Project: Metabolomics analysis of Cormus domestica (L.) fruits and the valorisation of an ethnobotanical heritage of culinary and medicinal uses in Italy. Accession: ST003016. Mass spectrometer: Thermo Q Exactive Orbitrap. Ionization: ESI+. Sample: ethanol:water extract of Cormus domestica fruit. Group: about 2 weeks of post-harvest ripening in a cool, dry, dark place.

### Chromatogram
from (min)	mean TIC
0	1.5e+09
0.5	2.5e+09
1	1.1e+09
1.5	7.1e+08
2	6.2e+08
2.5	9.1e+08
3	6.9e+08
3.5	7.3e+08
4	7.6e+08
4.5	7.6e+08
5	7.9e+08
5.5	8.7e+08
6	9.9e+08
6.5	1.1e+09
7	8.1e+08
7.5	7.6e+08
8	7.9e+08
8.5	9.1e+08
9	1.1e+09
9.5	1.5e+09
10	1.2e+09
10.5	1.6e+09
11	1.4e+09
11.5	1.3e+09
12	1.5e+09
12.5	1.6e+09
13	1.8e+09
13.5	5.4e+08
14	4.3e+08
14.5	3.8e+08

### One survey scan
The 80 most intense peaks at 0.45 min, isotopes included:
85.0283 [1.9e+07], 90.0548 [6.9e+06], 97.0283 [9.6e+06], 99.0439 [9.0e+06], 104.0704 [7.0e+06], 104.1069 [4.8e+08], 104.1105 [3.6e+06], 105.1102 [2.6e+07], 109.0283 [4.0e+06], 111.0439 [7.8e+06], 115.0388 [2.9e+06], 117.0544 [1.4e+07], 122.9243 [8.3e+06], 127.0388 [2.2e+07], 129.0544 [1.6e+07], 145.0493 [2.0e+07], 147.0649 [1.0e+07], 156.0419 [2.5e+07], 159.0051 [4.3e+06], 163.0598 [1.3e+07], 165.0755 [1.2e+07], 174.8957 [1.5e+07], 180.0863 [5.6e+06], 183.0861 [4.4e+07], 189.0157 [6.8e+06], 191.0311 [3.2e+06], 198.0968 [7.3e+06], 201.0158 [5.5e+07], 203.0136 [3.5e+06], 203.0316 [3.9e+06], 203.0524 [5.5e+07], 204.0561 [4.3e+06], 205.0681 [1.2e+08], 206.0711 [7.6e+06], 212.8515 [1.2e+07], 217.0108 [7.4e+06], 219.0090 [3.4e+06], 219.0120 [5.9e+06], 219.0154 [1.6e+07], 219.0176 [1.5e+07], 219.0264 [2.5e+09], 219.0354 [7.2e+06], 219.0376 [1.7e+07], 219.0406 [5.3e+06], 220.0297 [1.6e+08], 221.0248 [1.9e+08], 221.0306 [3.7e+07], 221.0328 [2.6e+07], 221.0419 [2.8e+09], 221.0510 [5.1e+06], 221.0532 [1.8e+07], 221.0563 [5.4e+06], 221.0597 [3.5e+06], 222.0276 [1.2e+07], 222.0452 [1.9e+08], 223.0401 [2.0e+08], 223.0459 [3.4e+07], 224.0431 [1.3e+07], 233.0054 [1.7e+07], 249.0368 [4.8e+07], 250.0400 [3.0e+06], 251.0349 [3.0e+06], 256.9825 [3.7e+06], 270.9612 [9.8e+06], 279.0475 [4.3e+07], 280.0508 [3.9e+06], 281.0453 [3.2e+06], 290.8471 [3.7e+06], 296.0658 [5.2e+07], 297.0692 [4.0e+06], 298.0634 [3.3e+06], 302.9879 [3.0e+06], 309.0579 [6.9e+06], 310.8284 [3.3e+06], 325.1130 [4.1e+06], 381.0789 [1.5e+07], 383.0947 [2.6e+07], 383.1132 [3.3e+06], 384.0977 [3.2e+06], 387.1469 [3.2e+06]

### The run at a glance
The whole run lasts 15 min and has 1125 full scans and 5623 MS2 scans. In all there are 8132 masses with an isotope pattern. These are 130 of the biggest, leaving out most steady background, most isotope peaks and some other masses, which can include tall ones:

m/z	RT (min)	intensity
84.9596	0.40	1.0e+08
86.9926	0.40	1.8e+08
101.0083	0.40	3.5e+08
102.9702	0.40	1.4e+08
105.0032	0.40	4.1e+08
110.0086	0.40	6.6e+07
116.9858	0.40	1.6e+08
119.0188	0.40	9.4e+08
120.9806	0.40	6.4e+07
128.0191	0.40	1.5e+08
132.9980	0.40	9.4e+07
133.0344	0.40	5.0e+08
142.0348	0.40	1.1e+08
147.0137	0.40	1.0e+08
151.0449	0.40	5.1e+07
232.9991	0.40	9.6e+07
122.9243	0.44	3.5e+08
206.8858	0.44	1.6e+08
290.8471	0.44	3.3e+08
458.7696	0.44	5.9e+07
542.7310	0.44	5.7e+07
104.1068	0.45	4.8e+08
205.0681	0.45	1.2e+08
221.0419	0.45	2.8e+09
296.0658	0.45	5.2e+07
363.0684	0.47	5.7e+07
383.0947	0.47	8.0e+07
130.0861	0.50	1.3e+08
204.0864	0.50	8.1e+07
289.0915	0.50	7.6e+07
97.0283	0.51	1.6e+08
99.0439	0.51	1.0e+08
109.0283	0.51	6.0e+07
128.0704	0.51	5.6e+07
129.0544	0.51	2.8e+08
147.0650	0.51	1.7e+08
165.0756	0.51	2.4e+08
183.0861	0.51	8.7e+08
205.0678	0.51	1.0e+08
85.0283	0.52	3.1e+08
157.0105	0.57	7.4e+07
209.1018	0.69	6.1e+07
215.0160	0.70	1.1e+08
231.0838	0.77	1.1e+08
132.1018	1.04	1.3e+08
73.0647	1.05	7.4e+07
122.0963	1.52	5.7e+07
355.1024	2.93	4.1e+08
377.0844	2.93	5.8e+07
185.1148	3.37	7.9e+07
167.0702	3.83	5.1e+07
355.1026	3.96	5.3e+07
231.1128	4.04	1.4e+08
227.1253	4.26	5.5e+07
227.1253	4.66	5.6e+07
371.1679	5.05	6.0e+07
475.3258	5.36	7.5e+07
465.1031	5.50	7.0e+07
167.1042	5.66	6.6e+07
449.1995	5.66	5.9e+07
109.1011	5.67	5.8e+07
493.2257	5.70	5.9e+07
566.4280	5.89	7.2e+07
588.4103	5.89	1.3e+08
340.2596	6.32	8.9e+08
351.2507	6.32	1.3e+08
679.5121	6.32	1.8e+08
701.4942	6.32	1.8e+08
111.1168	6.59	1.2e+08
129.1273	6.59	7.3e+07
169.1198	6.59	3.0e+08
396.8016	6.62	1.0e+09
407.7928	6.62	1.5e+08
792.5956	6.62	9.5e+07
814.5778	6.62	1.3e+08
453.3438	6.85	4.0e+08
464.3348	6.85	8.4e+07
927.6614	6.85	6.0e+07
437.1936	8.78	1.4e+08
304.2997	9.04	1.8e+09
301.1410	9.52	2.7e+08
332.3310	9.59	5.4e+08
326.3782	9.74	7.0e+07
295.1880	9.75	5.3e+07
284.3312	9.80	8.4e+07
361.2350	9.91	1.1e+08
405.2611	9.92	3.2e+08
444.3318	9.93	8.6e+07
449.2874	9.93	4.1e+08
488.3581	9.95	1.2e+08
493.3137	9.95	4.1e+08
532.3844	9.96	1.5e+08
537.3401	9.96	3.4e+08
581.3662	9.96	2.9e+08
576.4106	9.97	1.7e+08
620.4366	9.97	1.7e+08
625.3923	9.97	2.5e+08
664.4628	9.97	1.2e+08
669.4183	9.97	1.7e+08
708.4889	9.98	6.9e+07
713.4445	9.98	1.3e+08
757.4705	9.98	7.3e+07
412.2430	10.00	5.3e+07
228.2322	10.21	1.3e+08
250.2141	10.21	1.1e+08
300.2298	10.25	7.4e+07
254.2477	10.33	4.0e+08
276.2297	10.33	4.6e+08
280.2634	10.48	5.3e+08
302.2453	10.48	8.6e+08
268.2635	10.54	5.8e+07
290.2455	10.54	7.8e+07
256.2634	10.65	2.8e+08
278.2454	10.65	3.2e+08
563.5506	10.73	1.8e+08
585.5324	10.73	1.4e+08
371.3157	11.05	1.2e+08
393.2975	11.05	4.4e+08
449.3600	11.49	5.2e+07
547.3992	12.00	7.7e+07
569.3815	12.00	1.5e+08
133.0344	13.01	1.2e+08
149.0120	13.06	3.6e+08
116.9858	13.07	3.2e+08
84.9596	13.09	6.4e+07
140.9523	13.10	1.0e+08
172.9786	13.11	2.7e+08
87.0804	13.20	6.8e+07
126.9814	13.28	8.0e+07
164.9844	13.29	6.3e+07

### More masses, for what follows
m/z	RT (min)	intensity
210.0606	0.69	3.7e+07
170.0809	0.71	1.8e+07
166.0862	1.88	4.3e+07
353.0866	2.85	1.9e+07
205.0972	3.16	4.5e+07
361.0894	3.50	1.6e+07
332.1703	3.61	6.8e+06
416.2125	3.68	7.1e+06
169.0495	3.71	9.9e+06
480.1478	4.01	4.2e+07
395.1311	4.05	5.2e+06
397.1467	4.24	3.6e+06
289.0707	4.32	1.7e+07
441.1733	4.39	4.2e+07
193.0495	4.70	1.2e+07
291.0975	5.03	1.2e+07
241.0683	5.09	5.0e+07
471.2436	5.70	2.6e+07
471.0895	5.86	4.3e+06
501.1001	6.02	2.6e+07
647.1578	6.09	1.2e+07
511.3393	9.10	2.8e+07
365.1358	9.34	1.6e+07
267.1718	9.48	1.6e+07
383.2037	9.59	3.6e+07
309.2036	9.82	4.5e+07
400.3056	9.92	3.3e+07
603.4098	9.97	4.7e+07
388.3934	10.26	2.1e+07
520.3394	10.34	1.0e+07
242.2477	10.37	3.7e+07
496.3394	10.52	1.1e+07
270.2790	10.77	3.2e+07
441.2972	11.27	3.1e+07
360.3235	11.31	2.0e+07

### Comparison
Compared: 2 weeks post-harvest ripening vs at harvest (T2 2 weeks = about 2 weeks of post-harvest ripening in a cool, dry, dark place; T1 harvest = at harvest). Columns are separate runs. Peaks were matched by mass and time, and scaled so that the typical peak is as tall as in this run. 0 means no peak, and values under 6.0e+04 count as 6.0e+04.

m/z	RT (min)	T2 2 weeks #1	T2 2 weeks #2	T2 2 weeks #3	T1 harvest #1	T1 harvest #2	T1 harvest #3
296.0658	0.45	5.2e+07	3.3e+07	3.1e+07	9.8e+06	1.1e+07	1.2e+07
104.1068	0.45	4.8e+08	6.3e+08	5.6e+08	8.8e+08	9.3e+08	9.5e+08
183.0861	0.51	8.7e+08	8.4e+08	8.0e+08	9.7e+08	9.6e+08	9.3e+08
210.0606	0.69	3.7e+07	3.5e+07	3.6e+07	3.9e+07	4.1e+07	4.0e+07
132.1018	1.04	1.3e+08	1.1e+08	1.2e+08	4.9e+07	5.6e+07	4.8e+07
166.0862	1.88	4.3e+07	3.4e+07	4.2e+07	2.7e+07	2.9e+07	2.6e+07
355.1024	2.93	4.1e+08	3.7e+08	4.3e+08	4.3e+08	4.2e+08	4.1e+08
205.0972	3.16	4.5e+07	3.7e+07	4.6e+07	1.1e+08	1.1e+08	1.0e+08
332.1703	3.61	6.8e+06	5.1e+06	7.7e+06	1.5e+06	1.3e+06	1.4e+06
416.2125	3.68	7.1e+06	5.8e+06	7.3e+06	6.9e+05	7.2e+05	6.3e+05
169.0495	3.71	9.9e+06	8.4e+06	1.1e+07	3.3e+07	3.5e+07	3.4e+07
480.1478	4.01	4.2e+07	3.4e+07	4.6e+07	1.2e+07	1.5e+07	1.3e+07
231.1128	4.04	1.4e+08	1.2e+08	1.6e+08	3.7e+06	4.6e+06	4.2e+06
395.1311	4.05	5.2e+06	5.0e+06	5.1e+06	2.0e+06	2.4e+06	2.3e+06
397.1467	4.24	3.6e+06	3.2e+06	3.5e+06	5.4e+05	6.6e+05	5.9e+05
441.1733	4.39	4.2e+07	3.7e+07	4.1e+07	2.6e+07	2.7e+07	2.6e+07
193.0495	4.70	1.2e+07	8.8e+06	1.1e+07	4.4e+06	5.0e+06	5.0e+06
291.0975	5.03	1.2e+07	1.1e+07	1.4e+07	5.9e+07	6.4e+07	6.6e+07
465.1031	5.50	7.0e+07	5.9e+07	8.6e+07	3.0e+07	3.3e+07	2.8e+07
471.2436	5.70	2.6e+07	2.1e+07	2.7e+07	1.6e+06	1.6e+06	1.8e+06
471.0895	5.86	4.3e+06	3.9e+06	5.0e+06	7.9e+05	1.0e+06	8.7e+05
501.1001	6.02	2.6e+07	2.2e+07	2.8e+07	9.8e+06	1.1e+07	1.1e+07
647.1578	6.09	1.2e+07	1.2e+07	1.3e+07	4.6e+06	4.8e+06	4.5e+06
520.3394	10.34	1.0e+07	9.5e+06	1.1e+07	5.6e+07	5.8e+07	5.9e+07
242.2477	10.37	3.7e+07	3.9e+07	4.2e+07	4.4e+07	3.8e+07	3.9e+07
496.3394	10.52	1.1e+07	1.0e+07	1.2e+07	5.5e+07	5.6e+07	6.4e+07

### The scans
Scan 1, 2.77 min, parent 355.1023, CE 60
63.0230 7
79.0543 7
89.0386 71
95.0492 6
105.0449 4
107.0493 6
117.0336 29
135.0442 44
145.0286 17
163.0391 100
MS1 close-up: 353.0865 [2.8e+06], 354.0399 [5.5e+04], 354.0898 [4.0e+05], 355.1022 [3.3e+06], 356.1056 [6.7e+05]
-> Neutral formula C16H18O9 ([M+H]+); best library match Chlorogenic Acid, SMILES O=C(C=Cc1ccc(O)c(O)c1)OC1CC(O)(C(=O)O)CC(O)C1O. Alternative with the same formula: Cryptochlorogenic acid (O=C(C=Cc1ccc(O)c(O)c1)OC1C(O)CC(O)(C(=O)O)CC1O). Class: Organic oxygen compounds > Organooxygen compounds.
Peak assignments: 163.0391: C9H7O3+ (loss of C7H12O6); 145.0286: C9H5O2+; 135.0442: C8H7O2+; 117.0336: C8H5O+; 107.0493: C7H7O+; 95.0492: C6H7O+; 89.0386: C7H5+; 79.0543: C6H7+; 63.0230: C5H3+

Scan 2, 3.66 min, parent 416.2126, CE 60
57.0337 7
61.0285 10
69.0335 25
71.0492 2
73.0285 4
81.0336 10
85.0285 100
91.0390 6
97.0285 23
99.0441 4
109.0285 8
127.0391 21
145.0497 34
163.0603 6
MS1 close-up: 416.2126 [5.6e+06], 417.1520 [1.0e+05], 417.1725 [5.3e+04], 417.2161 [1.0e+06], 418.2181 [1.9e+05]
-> [M+NH4]+ of C16H30O11; a weak lead is CCCCOC1OC(CO)C(OC2OC(CO)C(O)C(O)C2O)C(O)C1O or something close to it. Confidence 0.52.
Structure candidates for C16H30O11 [M+NH4]+, most likely first: CCCCOC1OC(CO)C(OC2OC(CO)C(O)C(O)C2O)C(O)C1O (0.34); not listed (0.66)
Peak assignments: 163.0603: C6H11O5+; 145.0497: C6H9O4+; 127.0391: C6H7O3+; 109.0285: C6H5O2+; 97.0285: C5H5O2+; 91.0390: C3H7O3+; 85.0285: C4H5O2+; 81.0336: C5H5O+; 69.0335: C4H5O+; 61.0285: C2H5O2+; 57.0337: C3H5O+

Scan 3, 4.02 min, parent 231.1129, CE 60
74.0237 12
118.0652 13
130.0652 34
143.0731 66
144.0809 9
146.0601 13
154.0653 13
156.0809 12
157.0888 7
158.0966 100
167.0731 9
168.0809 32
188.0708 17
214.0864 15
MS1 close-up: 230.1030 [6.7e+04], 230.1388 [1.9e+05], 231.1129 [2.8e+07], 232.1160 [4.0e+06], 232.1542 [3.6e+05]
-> Putatively Tetrahydroharman-3-carboxylic acid (C13H14N2O2, [M+H]+): [nH]1c2c(c3ccccc13)CC(C(=O)O)NC2C. Belongs to Harmala alkaloids.
Peak assignments: 214.0864: C13H12NO2+ (loss of NH3); 188.0708: C11H10NO2+ (loss of C2H5N); 168.0809: C12H10N+ (loss of CH5NO2); 158.0966: C11H12N+ (loss of C2H3NO2); 156.0809: C11H10N+ (loss of C2H5NO2); 154.0653: C11H8N+ (loss of C2H7NO2); 146.0601: C9H8NO+ (loss of C4H7NO); 144.0809: C10H10N+ (loss of C3H5NO2); 143.0731: C10H9N+•; 130.0652: C9H8N+ indolylmethyl (quinolinium); 118.0652: C8H8N+ (loss of C5H7NO2); 74.0237: C2H4NO2+ (loss of C11H11N)

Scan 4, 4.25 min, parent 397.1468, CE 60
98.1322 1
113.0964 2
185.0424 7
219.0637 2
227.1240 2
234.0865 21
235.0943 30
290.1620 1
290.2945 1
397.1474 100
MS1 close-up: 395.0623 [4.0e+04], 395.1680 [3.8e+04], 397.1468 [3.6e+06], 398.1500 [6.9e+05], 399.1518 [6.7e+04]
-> [M+Na]+ of C17H26O9; a weak lead is Dihydrosyringin, COc1cc(CCCO)cc(OC)c1OC1OC(CO)C(O)C(O)C1O or something close to it. Confidence 0.53. Likely class: Organooxygen compounds.
Peak assignments: 397.1474: C17H26NaO9+ (precursor); 235.0943: C11H16NaO4+ (loss of C6H10O5); 234.0865: C11H15NaO4+•; 219.0637: C10H12NaO4+ (loss of C7H14O5); 185.0424: C6H10NaO5+; 113.0964: C7H13O+

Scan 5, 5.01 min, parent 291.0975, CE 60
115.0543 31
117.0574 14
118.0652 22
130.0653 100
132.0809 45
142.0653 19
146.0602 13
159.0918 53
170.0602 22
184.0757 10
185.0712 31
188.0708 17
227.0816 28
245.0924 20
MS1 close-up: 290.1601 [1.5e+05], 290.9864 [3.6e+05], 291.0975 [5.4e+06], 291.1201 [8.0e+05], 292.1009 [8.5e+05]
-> Tentatively Malonyltryptophan, O=C(O)CC(=O)NC(Cc1c[nH]c2ccccc12)C(=O)O (C14H14N2O5, [M+H]+). Confidence 0.66. Likely class: Carboxylic acids and derivatives.
Structure candidates for C14H14N2O5 [M+H]+, most likely first: Malonyltryptophan, O=C(O)CC(=O)NC(Cc1c[nH]c2ccccc12)C(=O)O (0.66); not listed (0.34)
Peak assignments: 245.0924: C13H13N2O3+ (loss of CH2O2); 227.0816: C13H11N2O2+ (loss of CH2O2 + H2O); 188.0708: C11H10NO2+ (loss of C3H5NO3); 185.0712: C11H9N2O+ (loss of C3H6O4); 184.0757: C12H10NO+ (loss of C2H5NO4); 170.0602: C11H8NO+ (loss of C3H7NO4); 159.0918: C10H11N2+ (loss of C4H4O5); 146.0602: C9H8NO+ (loss of C5H7NO4); 142.0653: C10H8N+ (loss of C4H7NO5); 132.0809: C9H10N+ (loss of C5H5NO5); 130.0653: C9H8N+ (loss of C5H7NO5); 118.0652: C8H8N+ (loss of C6H7NO5); 117.0574: C8H7N+•; 115.0543: C9H7+ (loss of C5H8N2O5)

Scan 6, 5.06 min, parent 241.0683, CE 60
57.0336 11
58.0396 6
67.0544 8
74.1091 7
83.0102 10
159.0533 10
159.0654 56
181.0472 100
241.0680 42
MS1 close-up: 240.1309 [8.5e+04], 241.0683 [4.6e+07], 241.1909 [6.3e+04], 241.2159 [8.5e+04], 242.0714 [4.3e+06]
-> Likely triacetin, CC(=O)OCC(COC(C)=O)OC(C)=O (C9H14O6, [M+Na]+). Confidence 0.88.
Structure candidates for C9H14O6 [M+Na]+, most likely first: triacetin, CC(=O)OCC(COC(C)=O)OC(C)=O (0.88); not listed (0.12)
Peak assignments: 241.0680: C9H14NaO6+ (precursor); 181.0472: C7H10NaO4+ (loss of C2H4O2); 159.0654: C7H11O4+ (loss of C2H3NaO2); 83.0102: C2H4NaO2+ (loss of C7H10O4); 67.0544: C5H7+ (loss of C4H7NaO6); 57.0336: C3H5O+ (loss of C6H9NaO5)

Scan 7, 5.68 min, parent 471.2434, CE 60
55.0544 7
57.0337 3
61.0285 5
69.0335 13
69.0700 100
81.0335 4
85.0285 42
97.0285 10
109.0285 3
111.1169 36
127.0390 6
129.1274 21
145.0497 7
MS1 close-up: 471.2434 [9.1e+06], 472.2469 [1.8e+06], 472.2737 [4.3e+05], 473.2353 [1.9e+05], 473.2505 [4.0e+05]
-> C20H38O12, [M+H]+, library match (level 2). SMILES OCC1OC(OC2C(OCCC(O)CCC(C)C)OC(CO)C(O)C2O)C(O)C(O)C1O No standard was run, so an isomer is possible. Compound class: Fatty Acyls.
Peak assignments: 129.1274: C8H17O+; 127.0390: C6H7O3+; 111.1169: C8H15+; 109.0285: C6H5O2+; 97.0285: C5H5O2+; 85.0285: C4H5O2+; 81.0335: C5H5O+; 69.0700: C5H9+; 69.0335: C4H5O+; 61.0285: C2H5O2+; 57.0337: C3H5O+; 55.0544: C4H7+

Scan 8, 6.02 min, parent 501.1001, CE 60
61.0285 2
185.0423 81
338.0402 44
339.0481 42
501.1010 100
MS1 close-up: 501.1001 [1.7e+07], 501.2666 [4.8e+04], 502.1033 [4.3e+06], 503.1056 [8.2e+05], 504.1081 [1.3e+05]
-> [M+Na]+ of C22H22O12; a weak lead is Isorhamnetin-3-O-glucoside, COc1cc(-c2oc3cc(O)cc(O)c3c(=O)c2OC2OC(CO)C(O)C(O)C2O)ccc1O or something close to it. Confidence 0.65. Likely class: Flavonoids.
Peak assignments: 501.1010: C22H22NaO12+ (precursor); 339.0481: C16H12NaO7+ (loss of C6H10O5); 338.0402: C16H11NaO7+•; 185.0423: C6H10NaO5+

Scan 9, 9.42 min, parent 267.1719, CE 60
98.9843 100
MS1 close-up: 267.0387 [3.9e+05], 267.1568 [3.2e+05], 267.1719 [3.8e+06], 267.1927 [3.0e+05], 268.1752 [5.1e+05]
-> [M+H]+ of C12H27O4P; a weak lead is Tributyl phosphate, CCCCOP(=O)(OCCCC)OCCCC or something close to it. Confidence 0.60. Likely class: Organic phosphoric acids and derivatives.
Structure candidates for C12H27O4P [M+H]+, most likely first: Tributyl phosphate, CCCCOP(=O)(OCCCC)OCCCC (0.46); Triisobutyl phosphate, CC(C)COP(=O)(OCC(C)C)OCC(C)C (0.13); not listed (0.41)
Peak assignments: 98.9843: H4O4P+ (loss of C12H24)

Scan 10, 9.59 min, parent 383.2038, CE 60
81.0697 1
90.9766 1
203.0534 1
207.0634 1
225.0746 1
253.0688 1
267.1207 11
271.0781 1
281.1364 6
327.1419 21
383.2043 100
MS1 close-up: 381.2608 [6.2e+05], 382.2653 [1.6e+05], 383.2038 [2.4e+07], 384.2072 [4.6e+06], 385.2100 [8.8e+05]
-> Likely Tributyl citrate, CCCCOC(=O)CC(O)(CC(=O)OCCCC)C(=O)OCCCC (C18H32O7, [M+Na]+). Confidence 0.89. Likely class: Carboxylic acids and derivatives.
Structure candidates for C18H32O7 [M+Na]+, most likely first: Tributyl citrate, CCCCOC(=O)CC(O)(CC(=O)OCCCC)C(=O)OCCCC (0.89); tris(2-methylpropyl) 2-hydroxypropane-1,2,3-tricarboxylate, CC(C)COC(=O)CC(O)(CC(=O)OCC(C)C)C(=O)OCC(C)C (0.06); not listed (0.05)
Peak assignments: 383.2043: C18H32NaO7+ (precursor); 327.1419: C14H24NaO7+ (loss of C4H8); 281.1364: C13H22NaO5+ (loss of C5H10O2); 267.1207: C12H20NaO5+ (loss of C6H12O2); 253.0688: C10H14NaO6+ (loss of C8H18O); 207.0634: C9H12NaO4+ (loss of C9H20O3)

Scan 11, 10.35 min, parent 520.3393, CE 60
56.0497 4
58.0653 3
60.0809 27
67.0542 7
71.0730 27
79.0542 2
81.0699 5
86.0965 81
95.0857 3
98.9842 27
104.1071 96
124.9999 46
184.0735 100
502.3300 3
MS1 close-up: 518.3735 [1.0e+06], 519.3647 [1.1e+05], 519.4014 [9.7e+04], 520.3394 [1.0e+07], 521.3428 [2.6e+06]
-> Level 3: LPC 18:2 | C26H50NO7P | [M+H]+.
Peak assignments: 184.0735: C5H15NO4P+; 124.9999: C2H6O4P+; 104.1071: C5H14NO+; 98.9842: H4O4P+; 86.0965: C5H12N+; 81.0699: C6H9+; 67.0542: C5H7+; 60.0809: C3H10N+; 56.0497: C3H6N+

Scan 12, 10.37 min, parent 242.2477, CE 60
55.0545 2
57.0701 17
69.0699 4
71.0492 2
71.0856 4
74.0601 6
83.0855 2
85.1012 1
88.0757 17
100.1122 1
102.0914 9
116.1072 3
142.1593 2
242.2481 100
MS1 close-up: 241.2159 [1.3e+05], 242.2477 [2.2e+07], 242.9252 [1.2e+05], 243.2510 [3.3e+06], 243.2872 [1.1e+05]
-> [M+H]+ of C15H31NO; a weak lead is Pentadecanamide, CCCCCCCCCCCCCCC(N)=O or something close to it. Confidence 0.53. Likely class: Fatty Acyls.
Structure candidates for C15H31NO [M+H]+, most likely first: Pentadecanamide, CCCCCCCCCCCCCCC(N)=O (0.29); not listed (0.71)
Peak assignments: 242.2481: C15H32NO+ (precursor); 142.1593: C9H20N+ (loss of C6H12O); 116.1072: C6H14NO+ (loss of C9H18); 102.0914: C5H12NO+ (loss of C10H20); 100.1122: C6H14N+ (loss of C9H18O); 88.0757: C4H10NO+ (loss of C11H22); 85.1012: C6H13+ (loss of C9H19NO); 83.0855: C6H11+ (loss of C9H21NO); 74.0601: C3H8NO+ (loss of C12H24); 71.0856: C5H11+ (loss of C10H21NO); 71.0492: C4H7O+ (loss of C11H25N); 69.0699: C5H9+ (loss of C10H23NO); 57.0701: C4H9+ (loss of C11H23NO); 55.0545: C4H7+ (loss of C11H25NO)

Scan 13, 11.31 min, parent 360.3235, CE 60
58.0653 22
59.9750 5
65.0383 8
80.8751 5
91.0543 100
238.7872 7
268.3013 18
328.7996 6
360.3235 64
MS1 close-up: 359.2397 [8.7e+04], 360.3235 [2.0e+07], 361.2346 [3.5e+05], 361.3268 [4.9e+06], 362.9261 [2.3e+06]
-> Tentatively the lipid FA 22:1 amide (C22H43NO, [M+Na]+). Another ion of the same compound would help confirm this. Confidence 0.54.
Peak assignments: 360.3235: C22H43NNaO+ (precursor); 91.0543: C7H7+; 65.0383: C5H5+; 58.0653: C3H8N+

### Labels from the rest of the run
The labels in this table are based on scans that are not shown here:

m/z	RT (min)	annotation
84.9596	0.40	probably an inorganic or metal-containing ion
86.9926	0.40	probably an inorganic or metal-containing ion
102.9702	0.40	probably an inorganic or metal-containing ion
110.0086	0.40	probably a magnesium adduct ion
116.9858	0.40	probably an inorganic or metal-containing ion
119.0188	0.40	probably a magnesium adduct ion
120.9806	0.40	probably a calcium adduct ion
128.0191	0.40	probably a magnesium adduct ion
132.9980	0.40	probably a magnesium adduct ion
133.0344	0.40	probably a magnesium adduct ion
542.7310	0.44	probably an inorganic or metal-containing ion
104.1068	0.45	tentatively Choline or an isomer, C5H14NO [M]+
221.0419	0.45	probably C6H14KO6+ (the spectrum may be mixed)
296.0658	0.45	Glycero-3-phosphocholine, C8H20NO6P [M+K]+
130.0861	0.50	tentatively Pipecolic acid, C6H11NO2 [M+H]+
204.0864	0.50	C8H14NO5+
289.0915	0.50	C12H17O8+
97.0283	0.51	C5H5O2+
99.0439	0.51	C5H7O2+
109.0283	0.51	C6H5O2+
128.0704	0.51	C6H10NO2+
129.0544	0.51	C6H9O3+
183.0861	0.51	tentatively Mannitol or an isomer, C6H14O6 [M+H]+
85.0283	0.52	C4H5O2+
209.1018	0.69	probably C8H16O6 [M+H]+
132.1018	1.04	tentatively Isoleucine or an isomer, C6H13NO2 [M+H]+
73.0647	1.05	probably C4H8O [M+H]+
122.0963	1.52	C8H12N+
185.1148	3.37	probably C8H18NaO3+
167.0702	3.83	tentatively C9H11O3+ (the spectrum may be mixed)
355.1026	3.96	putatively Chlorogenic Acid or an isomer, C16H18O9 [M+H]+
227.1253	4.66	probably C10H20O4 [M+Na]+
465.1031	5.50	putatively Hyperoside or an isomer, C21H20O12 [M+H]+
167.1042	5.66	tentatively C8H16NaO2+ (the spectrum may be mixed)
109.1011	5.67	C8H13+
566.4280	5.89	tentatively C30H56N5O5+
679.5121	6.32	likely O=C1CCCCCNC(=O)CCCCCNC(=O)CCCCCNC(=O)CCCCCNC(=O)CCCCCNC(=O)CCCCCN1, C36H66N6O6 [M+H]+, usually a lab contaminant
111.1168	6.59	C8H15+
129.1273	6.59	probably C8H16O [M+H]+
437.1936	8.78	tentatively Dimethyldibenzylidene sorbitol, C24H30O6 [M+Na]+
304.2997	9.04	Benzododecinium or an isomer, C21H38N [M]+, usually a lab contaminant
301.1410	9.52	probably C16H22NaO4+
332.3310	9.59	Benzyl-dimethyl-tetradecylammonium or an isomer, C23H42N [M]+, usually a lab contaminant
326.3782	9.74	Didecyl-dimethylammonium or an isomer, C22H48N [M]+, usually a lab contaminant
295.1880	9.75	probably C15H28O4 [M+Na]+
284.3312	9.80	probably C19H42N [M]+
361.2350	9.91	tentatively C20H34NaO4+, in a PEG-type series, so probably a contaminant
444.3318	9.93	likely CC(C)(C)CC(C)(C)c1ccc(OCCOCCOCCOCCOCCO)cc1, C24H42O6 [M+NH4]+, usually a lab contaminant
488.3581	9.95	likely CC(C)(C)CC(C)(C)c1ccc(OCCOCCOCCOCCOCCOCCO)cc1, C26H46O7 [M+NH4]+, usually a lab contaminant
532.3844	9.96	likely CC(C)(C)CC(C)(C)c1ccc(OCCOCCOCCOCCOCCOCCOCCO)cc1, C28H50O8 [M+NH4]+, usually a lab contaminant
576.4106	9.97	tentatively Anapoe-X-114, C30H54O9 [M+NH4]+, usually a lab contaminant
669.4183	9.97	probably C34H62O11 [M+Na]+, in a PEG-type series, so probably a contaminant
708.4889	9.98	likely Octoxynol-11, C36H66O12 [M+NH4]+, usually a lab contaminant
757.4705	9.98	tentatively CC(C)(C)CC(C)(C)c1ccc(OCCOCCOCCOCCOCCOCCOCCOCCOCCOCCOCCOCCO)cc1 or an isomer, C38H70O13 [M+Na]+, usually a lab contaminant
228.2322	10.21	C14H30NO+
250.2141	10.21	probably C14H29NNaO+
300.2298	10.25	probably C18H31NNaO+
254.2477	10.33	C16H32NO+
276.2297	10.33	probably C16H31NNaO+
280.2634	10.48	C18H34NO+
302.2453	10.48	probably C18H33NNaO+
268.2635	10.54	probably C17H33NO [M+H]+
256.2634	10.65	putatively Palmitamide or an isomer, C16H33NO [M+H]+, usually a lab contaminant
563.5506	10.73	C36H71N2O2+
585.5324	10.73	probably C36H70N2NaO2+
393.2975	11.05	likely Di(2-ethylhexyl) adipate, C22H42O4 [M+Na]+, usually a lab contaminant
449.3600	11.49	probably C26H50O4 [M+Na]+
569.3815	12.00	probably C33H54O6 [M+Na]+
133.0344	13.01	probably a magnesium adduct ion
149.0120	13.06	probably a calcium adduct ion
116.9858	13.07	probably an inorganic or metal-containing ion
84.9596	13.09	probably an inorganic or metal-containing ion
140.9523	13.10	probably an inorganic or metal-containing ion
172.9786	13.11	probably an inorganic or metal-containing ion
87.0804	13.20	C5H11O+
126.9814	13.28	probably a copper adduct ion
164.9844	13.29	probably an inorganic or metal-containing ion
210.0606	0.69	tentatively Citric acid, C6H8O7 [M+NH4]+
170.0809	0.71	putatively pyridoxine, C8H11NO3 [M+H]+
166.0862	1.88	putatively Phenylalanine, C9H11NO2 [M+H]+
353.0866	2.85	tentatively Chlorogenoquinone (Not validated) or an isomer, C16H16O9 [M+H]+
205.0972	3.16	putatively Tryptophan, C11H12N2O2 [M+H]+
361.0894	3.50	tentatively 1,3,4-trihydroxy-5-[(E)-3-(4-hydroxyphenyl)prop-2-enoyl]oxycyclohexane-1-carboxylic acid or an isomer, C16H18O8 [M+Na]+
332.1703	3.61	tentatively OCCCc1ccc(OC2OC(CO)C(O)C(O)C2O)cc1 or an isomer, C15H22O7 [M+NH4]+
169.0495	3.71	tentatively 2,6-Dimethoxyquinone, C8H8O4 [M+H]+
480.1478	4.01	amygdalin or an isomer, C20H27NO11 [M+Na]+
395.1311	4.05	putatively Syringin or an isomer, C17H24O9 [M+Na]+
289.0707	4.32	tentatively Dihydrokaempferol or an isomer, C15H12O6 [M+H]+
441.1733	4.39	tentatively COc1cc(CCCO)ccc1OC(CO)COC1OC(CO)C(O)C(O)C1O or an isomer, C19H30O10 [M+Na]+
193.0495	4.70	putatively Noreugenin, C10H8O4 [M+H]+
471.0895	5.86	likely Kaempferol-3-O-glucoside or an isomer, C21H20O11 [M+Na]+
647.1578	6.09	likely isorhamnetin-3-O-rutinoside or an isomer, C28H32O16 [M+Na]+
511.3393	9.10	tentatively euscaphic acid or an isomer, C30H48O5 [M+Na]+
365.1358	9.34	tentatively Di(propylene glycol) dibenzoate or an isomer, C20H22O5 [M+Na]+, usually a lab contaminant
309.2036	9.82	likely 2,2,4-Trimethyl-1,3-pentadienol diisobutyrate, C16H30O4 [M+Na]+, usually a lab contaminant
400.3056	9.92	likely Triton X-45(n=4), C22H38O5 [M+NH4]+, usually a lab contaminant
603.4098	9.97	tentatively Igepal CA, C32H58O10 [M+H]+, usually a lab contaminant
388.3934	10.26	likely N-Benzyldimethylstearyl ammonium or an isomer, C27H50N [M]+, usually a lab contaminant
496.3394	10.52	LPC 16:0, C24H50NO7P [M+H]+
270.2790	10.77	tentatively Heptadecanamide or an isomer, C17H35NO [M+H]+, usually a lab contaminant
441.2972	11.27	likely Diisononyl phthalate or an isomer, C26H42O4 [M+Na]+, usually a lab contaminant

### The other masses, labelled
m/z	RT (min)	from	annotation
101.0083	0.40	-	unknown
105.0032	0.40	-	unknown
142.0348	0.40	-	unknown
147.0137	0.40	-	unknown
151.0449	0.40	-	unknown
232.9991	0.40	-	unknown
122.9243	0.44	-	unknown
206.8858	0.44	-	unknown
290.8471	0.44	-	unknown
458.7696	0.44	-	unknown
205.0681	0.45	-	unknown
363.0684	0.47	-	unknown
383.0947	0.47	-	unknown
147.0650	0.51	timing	probably [M+H-2H2O]+ of the molecule that gives 183.0861 (tentatively Mannitol or an isomer)
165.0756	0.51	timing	probably [M+H-H2O]+ of the molecule that gives 183.0861 (tentatively Mannitol or an isomer)
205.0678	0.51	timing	probably [M+Na]+ of the molecule that gives 183.0861 (tentatively Mannitol or an isomer)
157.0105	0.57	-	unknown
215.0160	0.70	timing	probably [M+Na]+ of the molecule that gives 210.0606 (tentatively Citric acid)
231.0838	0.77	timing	probably [M+Na]+ of the molecule that gives 209.1018 (C8H16O6)
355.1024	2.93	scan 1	putatively Chlorogenic Acid or an isomer, C16H18O9 [M+H]+
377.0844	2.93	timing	probably [M+Na]+ of the molecule that gives 355.1024 (putatively Chlorogenic Acid or an isomer)
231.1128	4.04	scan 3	putatively Tetrahydroharman-3-carboxylic acid, C13H14N2O2 [M+H]+
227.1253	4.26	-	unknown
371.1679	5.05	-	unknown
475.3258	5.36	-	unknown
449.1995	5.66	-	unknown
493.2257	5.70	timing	probably [M+Na]+ of the molecule that gives 471.2436 (C20H38O12)
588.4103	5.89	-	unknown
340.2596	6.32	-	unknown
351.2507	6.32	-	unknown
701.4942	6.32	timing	probably [M+Na]+ of the molecule that gives 679.5121 (C36H66N6O6), usually a lab contaminant
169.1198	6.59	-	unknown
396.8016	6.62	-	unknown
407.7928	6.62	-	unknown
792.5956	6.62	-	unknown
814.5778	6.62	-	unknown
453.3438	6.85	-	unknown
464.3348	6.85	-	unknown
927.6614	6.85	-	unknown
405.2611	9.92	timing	probably [M+Na]+ of the molecule that gives 400.3056 (likely Triton X-45(n=4)), usually a lab contaminant
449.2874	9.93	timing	probably [M+Na]+ of the molecule that gives 444.3318 (likely CC(C)(C)CC(C)(C)c1ccc(OCCOCCOCCOCCOCCO)cc1), usually a lab contaminant
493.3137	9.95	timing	probably [M+Na]+ of the molecule that gives 488.3581 (C26H46O7), usually a lab contaminant
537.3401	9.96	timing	probably [M+Na]+ of the molecule that gives 532.3844 (C28H50O8), usually a lab contaminant
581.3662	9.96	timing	probably [M+Na]+ of the molecule that gives 576.4106 (tentatively Anapoe-X-114), usually a lab contaminant
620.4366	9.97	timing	probably [M+NH4]+ of the molecule that gives 603.4098 (tentatively Igepal CA), usually a lab contaminant
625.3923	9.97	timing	probably [M+Na]+ of the molecule that gives 603.4098 (tentatively Igepal CA), usually a lab contaminant
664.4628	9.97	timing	probably [M+NH4]+ of the molecule that gives 669.4183 (C34H62O11), in a PEG-type series, so probably a contaminant
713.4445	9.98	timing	probably [M+Na]+ of the molecule that gives 708.4889 (likely Octoxynol-11), usually a lab contaminant
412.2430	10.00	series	likely an ethoxylated polymer, in a series 44.026 Da apart in neutral mass
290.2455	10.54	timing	probably [M+Na]+ of the molecule that gives 268.2635 (C17H33NO)
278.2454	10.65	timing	probably [M+Na]+ of the molecule that gives 256.2634 (putatively Palmitamide or an isomer), usually a lab contaminant
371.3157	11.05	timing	probably [M+H]+ of the molecule that gives 393.2975 (likely Di(2-ethylhexyl) adipate), usually a lab contaminant
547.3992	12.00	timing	probably [M+H]+ of the molecule that gives 569.3815 (C33H54O6)
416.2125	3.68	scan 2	tentatively CCCCOC1OC(CO)C(OC2OC(CO)C(O)C(O)C2O)C(O)C1O or an isomer, C16H30O11 [M+NH4]+
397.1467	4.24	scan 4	tentatively Dihydrosyringin or an isomer, C17H26O9 [M+Na]+
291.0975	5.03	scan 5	tentatively Malonyltryptophan, C14H14N2O5 [M+H]+
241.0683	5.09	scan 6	likely triacetin, C9H14O6 [M+Na]+
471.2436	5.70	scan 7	putatively CC(C)CCC(O)CCOC1OC(CO)C(O)C(O)C1OC1OC(CO)C(O)C(O)C1O or an isomer, C20H38O12 [M+H]+
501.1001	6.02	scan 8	tentatively Isorhamnetin-3-O-glucoside or an isomer, C22H22O12 [M+Na]+
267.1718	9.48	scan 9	tentatively Tributyl phosphate or an isomer, C12H27O4P [M+H]+, usually a lab contaminant
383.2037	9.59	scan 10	likely Tributyl citrate, C18H32O7 [M+Na]+, usually a lab contaminant
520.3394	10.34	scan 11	LPC 18:2, C26H50NO7P [M+H]+
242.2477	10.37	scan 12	tentatively Pentadecanamide or an isomer, C15H31NO [M+H]+
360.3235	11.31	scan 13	tentatively FA 22:1 amide, C22H43NO [M+Na]+, usually a lab contaminant

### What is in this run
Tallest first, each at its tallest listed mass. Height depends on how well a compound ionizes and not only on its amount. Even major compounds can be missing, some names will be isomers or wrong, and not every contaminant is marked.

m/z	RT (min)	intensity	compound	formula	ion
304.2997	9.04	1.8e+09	Benzododecinium or an isomer, usually a lab contaminant	C21H38N	[M]+
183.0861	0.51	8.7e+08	tentatively Mannitol or an isomer	C6H14O6	[M+H]+
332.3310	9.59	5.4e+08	Benzyl-dimethyl-tetradecylammonium or an isomer, usually a lab contaminant	C23H42N	[M]+
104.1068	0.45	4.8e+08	tentatively Choline or an isomer	C5H14NO	[M]+
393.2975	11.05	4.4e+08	likely Di(2-ethylhexyl) adipate, usually a lab contaminant	C22H42O4	[M+Na]+
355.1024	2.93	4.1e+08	putatively Chlorogenic Acid or an isomer	C16H18O9	[M+H]+
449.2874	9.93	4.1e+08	likely CC(C)(C)CC(C)(C)c1ccc(OCCOCCOCCOCCOCCO)cc1, usually a lab contaminant	C24H42O6	probably [M+Na]+
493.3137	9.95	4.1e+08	likely CC(C)(C)CC(C)(C)c1ccc(OCCOCCOCCOCCOCCOCCO)cc1, usually a lab contaminant	C26H46O7	probably [M+Na]+
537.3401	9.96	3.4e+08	likely CC(C)(C)CC(C)(C)c1ccc(OCCOCCOCCOCCOCCOCCOCCO)cc1, usually a lab contaminant	C28H50O8	probably [M+Na]+
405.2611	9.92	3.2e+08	likely Triton X-45(n=4), usually a lab contaminant	C22H38O5	probably [M+Na]+
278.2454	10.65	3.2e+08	putatively Palmitamide or an isomer, usually a lab contaminant	C16H33NO	probably [M+Na]+
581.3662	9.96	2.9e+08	tentatively Anapoe-X-114, usually a lab contaminant	C30H54O9	probably [M+Na]+
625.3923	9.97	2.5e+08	tentatively Igepal CA, usually a lab contaminant	C32H58O10	probably [M+Na]+
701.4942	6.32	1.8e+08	likely O=C1CCCCCNC(=O)CCCCCNC(=O)CCCCCNC(=O)CCCCCNC(=O)CCCCCNC(=O)CCCCCN1, usually a lab contaminant	C36H66N6O6	probably [M+Na]+
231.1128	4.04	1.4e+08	putatively Tetrahydroharman-3-carboxylic acid	C13H14N2O2	[M+H]+
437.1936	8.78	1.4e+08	tentatively Dimethyldibenzylidene sorbitol	C24H30O6	[M+Na]+
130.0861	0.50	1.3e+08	tentatively Pipecolic acid	C6H11NO2	[M+H]+
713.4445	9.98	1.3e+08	likely Octoxynol-11, usually a lab contaminant	C36H66O12	probably [M+Na]+
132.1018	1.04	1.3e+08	tentatively Isoleucine or an isomer	C6H13NO2	[M+H]+
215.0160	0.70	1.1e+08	tentatively Citric acid	C6H8O7	probably [M+Na]+
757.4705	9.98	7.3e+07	tentatively CC(C)(C)CC(C)(C)c1ccc(OCCOCCOCCOCCOCCOCCOCCOCCOCCOCCOCCOCCO)cc1 or an isomer, usually a lab contaminant	C38H70O13	[M+Na]+
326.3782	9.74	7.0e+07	Didecyl-dimethylammonium or an isomer, usually a lab contaminant	C22H48N	[M]+
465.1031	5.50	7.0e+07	putatively Hyperoside or an isomer	C21H20O12	[M+H]+
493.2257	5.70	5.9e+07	putatively CC(C)CCC(O)CCOC1OC(CO)C(O)C(O)C1OC1OC(CO)C(O)C(O)C1O or an isomer	C20H38O12	probably [M+Na]+
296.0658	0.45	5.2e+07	Glycero-3-phosphocholine	C8H20NO6P	[M+K]+
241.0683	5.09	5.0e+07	likely triacetin	C9H14O6	[M+Na]+
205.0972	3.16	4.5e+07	putatively Tryptophan	C11H12N2O2	[M+H]+
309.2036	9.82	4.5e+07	likely 2,2,4-Trimethyl-1,3-pentadienol diisobutyrate, usually a lab contaminant	C16H30O4	[M+Na]+
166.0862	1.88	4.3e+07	putatively Phenylalanine	C9H11NO2	[M+H]+
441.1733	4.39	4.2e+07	tentatively COc1cc(CCCO)ccc1OC(CO)COC1OC(CO)C(O)C(O)C1O or an isomer	C19H30O10	[M+Na]+
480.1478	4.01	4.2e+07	amygdalin or an isomer	C20H27NO11	[M+Na]+
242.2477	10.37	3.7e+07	tentatively Pentadecanamide or an isomer	C15H31NO	[M+H]+
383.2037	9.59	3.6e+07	likely Tributyl citrate, usually a lab contaminant	C18H32O7	[M+Na]+
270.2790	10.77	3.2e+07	tentatively Heptadecanamide or an isomer, usually a lab contaminant	C17H35NO	[M+H]+
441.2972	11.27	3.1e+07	likely Diisononyl phthalate or an isomer, usually a lab contaminant	C26H42O4	[M+Na]+
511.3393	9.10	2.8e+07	tentatively euscaphic acid or an isomer	C30H48O5	[M+Na]+
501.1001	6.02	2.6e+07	tentatively Isorhamnetin-3-O-glucoside or an isomer	C22H22O12	[M+Na]+
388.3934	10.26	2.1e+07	likely N-Benzyldimethylstearyl ammonium or an isomer, usually a lab contaminant	C27H50N	[M]+
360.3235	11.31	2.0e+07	tentatively FA 22:1 amide, usually a lab contaminant	C22H43NO	[M+Na]+
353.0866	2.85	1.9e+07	tentatively Chlorogenoquinone (Not validated) or an isomer	C16H16O9	[M+H]+
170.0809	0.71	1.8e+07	putatively pyridoxine	C8H11NO3	[M+H]+
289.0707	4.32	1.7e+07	tentatively Dihydrokaempferol or an isomer	C15H12O6	[M+H]+
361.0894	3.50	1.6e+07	tentatively 1,3,4-trihydroxy-5-[(E)-3-(4-hydroxyphenyl)prop-2-enoyl]oxycyclohexane-1-carboxylic acid or an isomer	C16H18O8	[M+Na]+
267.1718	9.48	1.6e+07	tentatively Tributyl phosphate or an isomer, usually a lab contaminant	C12H27O4P	[M+H]+
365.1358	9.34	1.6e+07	tentatively Di(propylene glycol) dibenzoate or an isomer, usually a lab contaminant	C20H22O5	[M+Na]+

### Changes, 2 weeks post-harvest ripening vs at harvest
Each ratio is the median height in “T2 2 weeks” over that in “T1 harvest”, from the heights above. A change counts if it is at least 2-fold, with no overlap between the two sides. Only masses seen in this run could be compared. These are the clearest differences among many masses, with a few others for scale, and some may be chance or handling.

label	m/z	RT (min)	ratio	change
putatively Tetrahydroharman-3-carboxylic acid, C13H14N2O2 [M+H]+	231.1128	4.04	33	up in T2 2 weeks
putatively CC(C)CCC(O)CCOC1OC(CO)C(O)C(O)C1OC1OC(CO)C(O)C(O)C1O or an isomer, C20H38O12 [M+H]+	471.2436	5.70	16	up in T2 2 weeks
tentatively CCCCOC1OC(CO)C(OC2OC(CO)C(O)C(O)C2O)C(O)C1O or an isomer, C16H30O11 [M+NH4]+	416.2125	3.68	10	up in T2 2 weeks
tentatively Dihydrosyringin or an isomer, C17H26O9 [M+Na]+	397.1467	4.24	5.9	up in T2 2 weeks
likely Kaempferol-3-O-glucoside or an isomer, C21H20O11 [M+Na]+	471.0895	5.86	4.9	up in T2 2 weeks
tentatively OCCCc1ccc(OC2OC(CO)C(O)C(O)C2O)cc1 or an isomer, C15H22O7 [M+NH4]+	332.1703	3.61	4.9	up in T2 2 weeks
amygdalin or an isomer, C20H27NO11 [M+Na]+	480.1478	4.01	3.2	up in T2 2 weeks
Glycero-3-phosphocholine, C8H20NO6P [M+K]+	296.0658	0.45	3	up in T2 2 weeks
likely isorhamnetin-3-O-rutinoside or an isomer, C28H32O16 [M+Na]+	647.1578	6.09	2.6	up in T2 2 weeks
tentatively Isoleucine or an isomer, C6H13NO2 [M+H]+	132.1018	1.04	2.4	up in T2 2 weeks
tentatively Isorhamnetin-3-O-glucoside or an isomer, C22H22O12 [M+Na]+	501.1001	6.02	2.4	up in T2 2 weeks
putatively Hyperoside or an isomer, C21H20O12 [M+H]+	465.1031	5.50	2.3	up in T2 2 weeks
putatively Syringin or an isomer, C17H24O9 [M+Na]+	395.1311	4.05	2.2	up in T2 2 weeks
putatively Noreugenin, C10H8O4 [M+H]+	193.0495	4.70	2.2	up in T2 2 weeks
tentatively COc1cc(CCCO)ccc1OC(CO)COC1OC(CO)C(O)C(O)C1O or an isomer, C19H30O10 [M+Na]+	441.1733	4.39	1.6	no clear difference
putatively Phenylalanine, C9H11NO2 [M+H]+	166.0862	1.88	1.6	no clear difference
tentatively Pentadecanamide or an isomer, C15H31NO [M+H]+	242.2477	10.37	1	no clear difference
putatively Chlorogenic Acid or an isomer, C16H18O9 [M+H]+	355.1024	2.93	0.98	no clear difference
tentatively Citric acid, C6H8O7 [M+NH4]+	210.0606	0.69	0.9	no clear difference
tentatively Mannitol or an isomer, C6H14O6 [M+H]+	183.0861	0.51	0.88	no clear difference
tentatively Choline or an isomer, C5H14NO [M]+	104.1068	0.45	0.6	no clear difference
putatively Tryptophan, C11H12N2O2 [M+H]+	205.0972	3.16	0.41	down in T2 2 weeks
tentatively 2,6-Dimethoxyquinone, C8H8O4 [M+H]+	169.0495	3.71	0.29	down in T2 2 weeks
LPC 16:0, C24H50NO7P [M+H]+	496.3394	10.52	0.2	down in T2 2 weeks
tentatively Malonyltryptophan, C14H14N2O5 [M+H]+	291.0975	5.03	0.19	down in T2 2 weeks
LPC 18:2, C26H50NO7P [M+H]+	520.3394	10.34	0.17	down in T2 2 weeks